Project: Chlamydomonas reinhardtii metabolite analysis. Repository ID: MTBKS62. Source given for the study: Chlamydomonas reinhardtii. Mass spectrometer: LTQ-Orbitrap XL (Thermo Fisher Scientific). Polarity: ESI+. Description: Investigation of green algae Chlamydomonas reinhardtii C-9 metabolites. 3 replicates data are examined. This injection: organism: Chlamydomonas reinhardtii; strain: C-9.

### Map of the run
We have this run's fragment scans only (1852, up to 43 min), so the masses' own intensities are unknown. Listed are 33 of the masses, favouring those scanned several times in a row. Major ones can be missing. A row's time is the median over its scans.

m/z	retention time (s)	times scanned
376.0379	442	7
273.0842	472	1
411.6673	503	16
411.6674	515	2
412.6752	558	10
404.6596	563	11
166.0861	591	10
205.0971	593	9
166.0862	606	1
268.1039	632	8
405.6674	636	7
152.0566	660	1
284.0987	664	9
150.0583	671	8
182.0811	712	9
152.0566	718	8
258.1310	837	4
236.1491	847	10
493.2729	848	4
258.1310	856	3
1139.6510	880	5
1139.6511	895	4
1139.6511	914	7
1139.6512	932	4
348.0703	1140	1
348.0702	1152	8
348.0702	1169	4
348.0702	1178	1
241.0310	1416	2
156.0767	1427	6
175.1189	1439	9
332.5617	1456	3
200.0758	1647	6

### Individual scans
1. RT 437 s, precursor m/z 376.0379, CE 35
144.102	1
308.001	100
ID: [M+H]+ of C15H16Cl3N3O2, probably Prochloraz, CCCN(CCOc1c(Cl)cc(Cl)cc1Cl)C(=O)n1ccnc1. (p = 0.84). Class: Phenol ethers.
Possible structures for C15H16Cl3N3O2 [M+H]+ (probability): Prochloraz, CCCN(CCOc1c(Cl)cc(Cl)cc1Cl)C(=O)n1ccnc1: 84% | CC(C)N(CCOc1c(Cl)cc(Cl)cc1Cl)C(=O)n1ccnc1: 3% | not listed: 13%
Assigned peaks: 308.001: C12H13Cl3NO2+ (piece *C(=O)N(CCC)CCOc1c(Cl)cc(Cl)cc1Cl)

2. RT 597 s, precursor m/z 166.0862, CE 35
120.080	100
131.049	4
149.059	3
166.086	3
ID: [M+H]+ of C9H11NO2: Phenylalanine, NC(Cc1ccccc1)C(=O)O. (p = 0.93). Class: Carboxylic acids and derivatives.
Possible structures for C9H11NO2 [M+H]+ (probability): Phenylalanine, NC(Cc1ccccc1)C(=O)O: 93% | not listed: 7%
Assigned peaks: 120.080: C8H10N+ phenylalanine immonium | 166.086: C9H12NO2+ precursor

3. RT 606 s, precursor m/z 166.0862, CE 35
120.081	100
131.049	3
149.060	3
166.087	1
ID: [M+H]+ of C9H11NO2: Phenylalanine, NC(Cc1ccccc1)C(=O)O. (p = 0.93). Class: Carboxylic acids and derivatives.
Possible structures for C9H11NO2 [M+H]+ (probability): Phenylalanine, NC(Cc1ccccc1)C(=O)O: 93% | not listed: 7%
Assigned peaks: 120.081: C8H10N+ phenylalanine immonium | 166.087: C9H12NO2+ precursor

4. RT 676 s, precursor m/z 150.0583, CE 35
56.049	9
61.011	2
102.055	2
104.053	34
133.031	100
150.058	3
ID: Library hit: Methionine; C5H11NO2S; [M+H]+; CSCCC(N)C(=O)O. Class: Organic acids and derivatives / Carboxylic acids and derivatives.
Assigned peaks: 56.049: C3H6N+ | 61.011: C2H5S+ | 102.055: C4H8NO2+ | 104.053: C4H10NS+ | 133.031: C5H9O2S+ | 150.058: C5H12NO2S+ precursor

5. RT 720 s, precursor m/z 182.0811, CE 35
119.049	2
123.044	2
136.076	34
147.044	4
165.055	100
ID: Ion C9H12NO3+, likely [M+H]+ of C9H11NO3; structure open. (p = 0.84).
Possible structures for C9H11NO3 [M+H]+ (probability): Tyrosine, NC(Cc1ccc(O)cc1)C(=O)O: 34% | not listed: 66%
Assigned peaks: 136.076: C8H10NO+ | 165.055: C9H9O3+

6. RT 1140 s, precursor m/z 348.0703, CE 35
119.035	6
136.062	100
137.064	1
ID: [M+H]+ of C10H14N5O7P; best candidate, uncertain: adenosine 5'-monophosphate, Nc1ncnc2c1ncn2C1OC(COP(=O)(O)O)C(O)C1O. (p = 0.57).
Possible structures for C10H14N5O7P [M+H]+ (probability): adenosine 5'-monophosphate, Nc1ncnc2c1ncn2C1OC(COP(=O)(O)O)C(O)C1O: 57% | 3'-AMP, Nc1ncnc2c1ncn2C1OC(CO)C(OP(=O)(O)O)C1O: 5% | 2'-Adenylic acid, Nc1ncnc2c1ncn2C1OC(CO)C(O)C1OP(=O)(O)O: 4% | not listed: 34%
Assigned peaks: 119.035: C5H3N4+ | 136.062: C5H6N5+

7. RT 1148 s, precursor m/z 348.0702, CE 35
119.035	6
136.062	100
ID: Ion C10H15N5O7P+, likely [M+H]+ of C10H14N5O7P; structure open. (p = 0.71).
Possible structures for C10H14N5O7P [M+H]+ (probability): 2'-Adenylic acid, Nc1ncnc2c1ncn2C1OC(CO)C(O)C1OP(=O)(O)O: 26% | adenosine 5'-monophosphate, Nc1ncnc2c1ncn2C1OC(COP(=O)(O)O)C(O)C1O: 4% | not listed: 70%
Assigned peaks: 119.035: C5H3N4+ | 136.062: C5H6N5+

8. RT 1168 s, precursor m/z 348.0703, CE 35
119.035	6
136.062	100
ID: Ion C10H15N5O7P+, likely [M+H]+ of C10H14N5O7P; structure open. (p = 0.71).
Possible structures for C10H14N5O7P [M+H]+ (probability): 2'-Adenylic acid, Nc1ncnc2c1ncn2C1OC(CO)C(O)C1OP(=O)(O)O: 26% | adenosine 5'-monophosphate, Nc1ncnc2c1ncn2C1OC(COP(=O)(O)O)C(O)C1O: 4% | not listed: 70%
Assigned peaks: 119.035: C5H3N4+ | 136.062: C5H6N5+

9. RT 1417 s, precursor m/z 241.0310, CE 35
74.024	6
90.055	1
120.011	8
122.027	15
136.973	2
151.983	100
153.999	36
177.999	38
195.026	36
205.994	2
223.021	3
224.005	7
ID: Putatively Cystine (C6H12N2O4S2, [M+H]+): NC(CSSCC(N)C(=O)O)C(=O)O. Belongs to Carboxylic acids and derivatives.
Assigned peaks: 74.024: C2H4NO2+ | 120.011: C3H6NO2S+ | 122.027: C3H8NO2S+ | 136.973: C3H5O2S2+ | 151.983: C3H6NO2S2+ | 153.999: C3H8NO2S2+ | 177.999: C5H8NO2S2+ | 195.026: C5H11N2O2S2+ | 205.994: C6H8NO3S2+ | 223.021: C6H11N2O3S2+ | 224.005: C6H10NO4S2+

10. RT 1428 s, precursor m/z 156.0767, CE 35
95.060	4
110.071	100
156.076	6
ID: [M+H]+ of C6H9N3O2: histidine, NC(Cc1c[nH]cn1)C(=O)O. (p = 0.92). Class: Carboxylic acids and derivatives.
Possible structures for C6H9N3O2 [M+H]+ (probability): histidine, NC(Cc1c[nH]cn1)C(=O)O: 92% | not listed: 8%
Assigned peaks: 110.071: C5H8N3+ histidine immonium | 156.076: C6H10N3O2+ precursor

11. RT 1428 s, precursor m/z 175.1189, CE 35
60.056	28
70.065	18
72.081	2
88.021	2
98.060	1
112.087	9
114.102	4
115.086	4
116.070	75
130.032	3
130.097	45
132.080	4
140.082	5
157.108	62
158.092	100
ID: [M+H]+ of C6H14N4O2, probably Arginine, NC(N)=NCCCC(N)C(=O)O. (p = 0.88). Class: Carboxylic acids and derivatives.
Possible structures for C6H14N4O2 [M+H]+ (probability): Arginine, NC(N)=NCCCC(N)C(=O)O: 88% | not listed: 12%
Assigned peaks: 70.065: C4H8N+ | 112.087: C5H10N3+ | 114.102: C5H12N3+ | 116.070: C5H10NO2+ (piece *CCCC(N)C(=O)O) | 130.097: C5H12N3O+ | 140.082: C6H10N3O+ | 157.108: C6H13N4O+ | 158.092: C6H12N3O2+

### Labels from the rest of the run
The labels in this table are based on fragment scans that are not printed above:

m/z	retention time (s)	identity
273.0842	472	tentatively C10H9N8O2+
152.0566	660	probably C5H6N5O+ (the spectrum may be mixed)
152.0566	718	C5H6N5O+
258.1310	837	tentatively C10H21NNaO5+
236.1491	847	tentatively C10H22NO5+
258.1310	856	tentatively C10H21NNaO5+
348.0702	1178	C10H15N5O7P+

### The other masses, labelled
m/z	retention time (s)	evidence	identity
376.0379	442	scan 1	likely Prochloraz, C15H16Cl3N3O2 [M+H]+
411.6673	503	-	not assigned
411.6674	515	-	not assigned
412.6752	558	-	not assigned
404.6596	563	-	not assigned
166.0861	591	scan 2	Phenylalanine, C9H11NO2 [M+H]+
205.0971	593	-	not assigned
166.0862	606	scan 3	Phenylalanine, C9H11NO2 [M+H]+
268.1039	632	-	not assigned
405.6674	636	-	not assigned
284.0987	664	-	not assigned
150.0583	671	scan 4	putatively Methionine, C5H11NO2S [M+H]+
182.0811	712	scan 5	probably C9H11NO3 [M+H]+
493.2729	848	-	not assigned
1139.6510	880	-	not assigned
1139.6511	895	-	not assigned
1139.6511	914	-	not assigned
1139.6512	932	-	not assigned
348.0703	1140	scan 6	tentatively adenosine 5'-monophosphate, C10H14N5O7P [M+H]+
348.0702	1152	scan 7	probably C10H14N5O7P [M+H]+
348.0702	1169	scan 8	probably C10H14N5O7P [M+H]+
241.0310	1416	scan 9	putatively Cystine, C6H12N2O4S2 [M+H]+
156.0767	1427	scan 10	histidine, C6H9N3O2 [M+H]+
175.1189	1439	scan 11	likely Arginine, C6H14N4O2 [M+H]+
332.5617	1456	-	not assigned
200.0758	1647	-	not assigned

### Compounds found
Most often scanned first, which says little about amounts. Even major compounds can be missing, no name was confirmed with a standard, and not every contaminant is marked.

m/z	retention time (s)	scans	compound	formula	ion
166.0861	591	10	Phenylalanine	C9H11NO2	[M+H]+
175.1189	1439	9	likely Arginine	C6H14N4O2	[M+H]+
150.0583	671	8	putatively Methionine	C5H11NO2S	[M+H]+
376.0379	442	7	likely Prochloraz	C15H16Cl3N3O2	[M+H]+
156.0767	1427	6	histidine	C6H9N3O2	[M+H]+
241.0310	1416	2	putatively Cystine	C6H12N2O4S2	[M+H]+
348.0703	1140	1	tentatively adenosine 5'-monophosphate	C10H14N5O7P	[M+H]+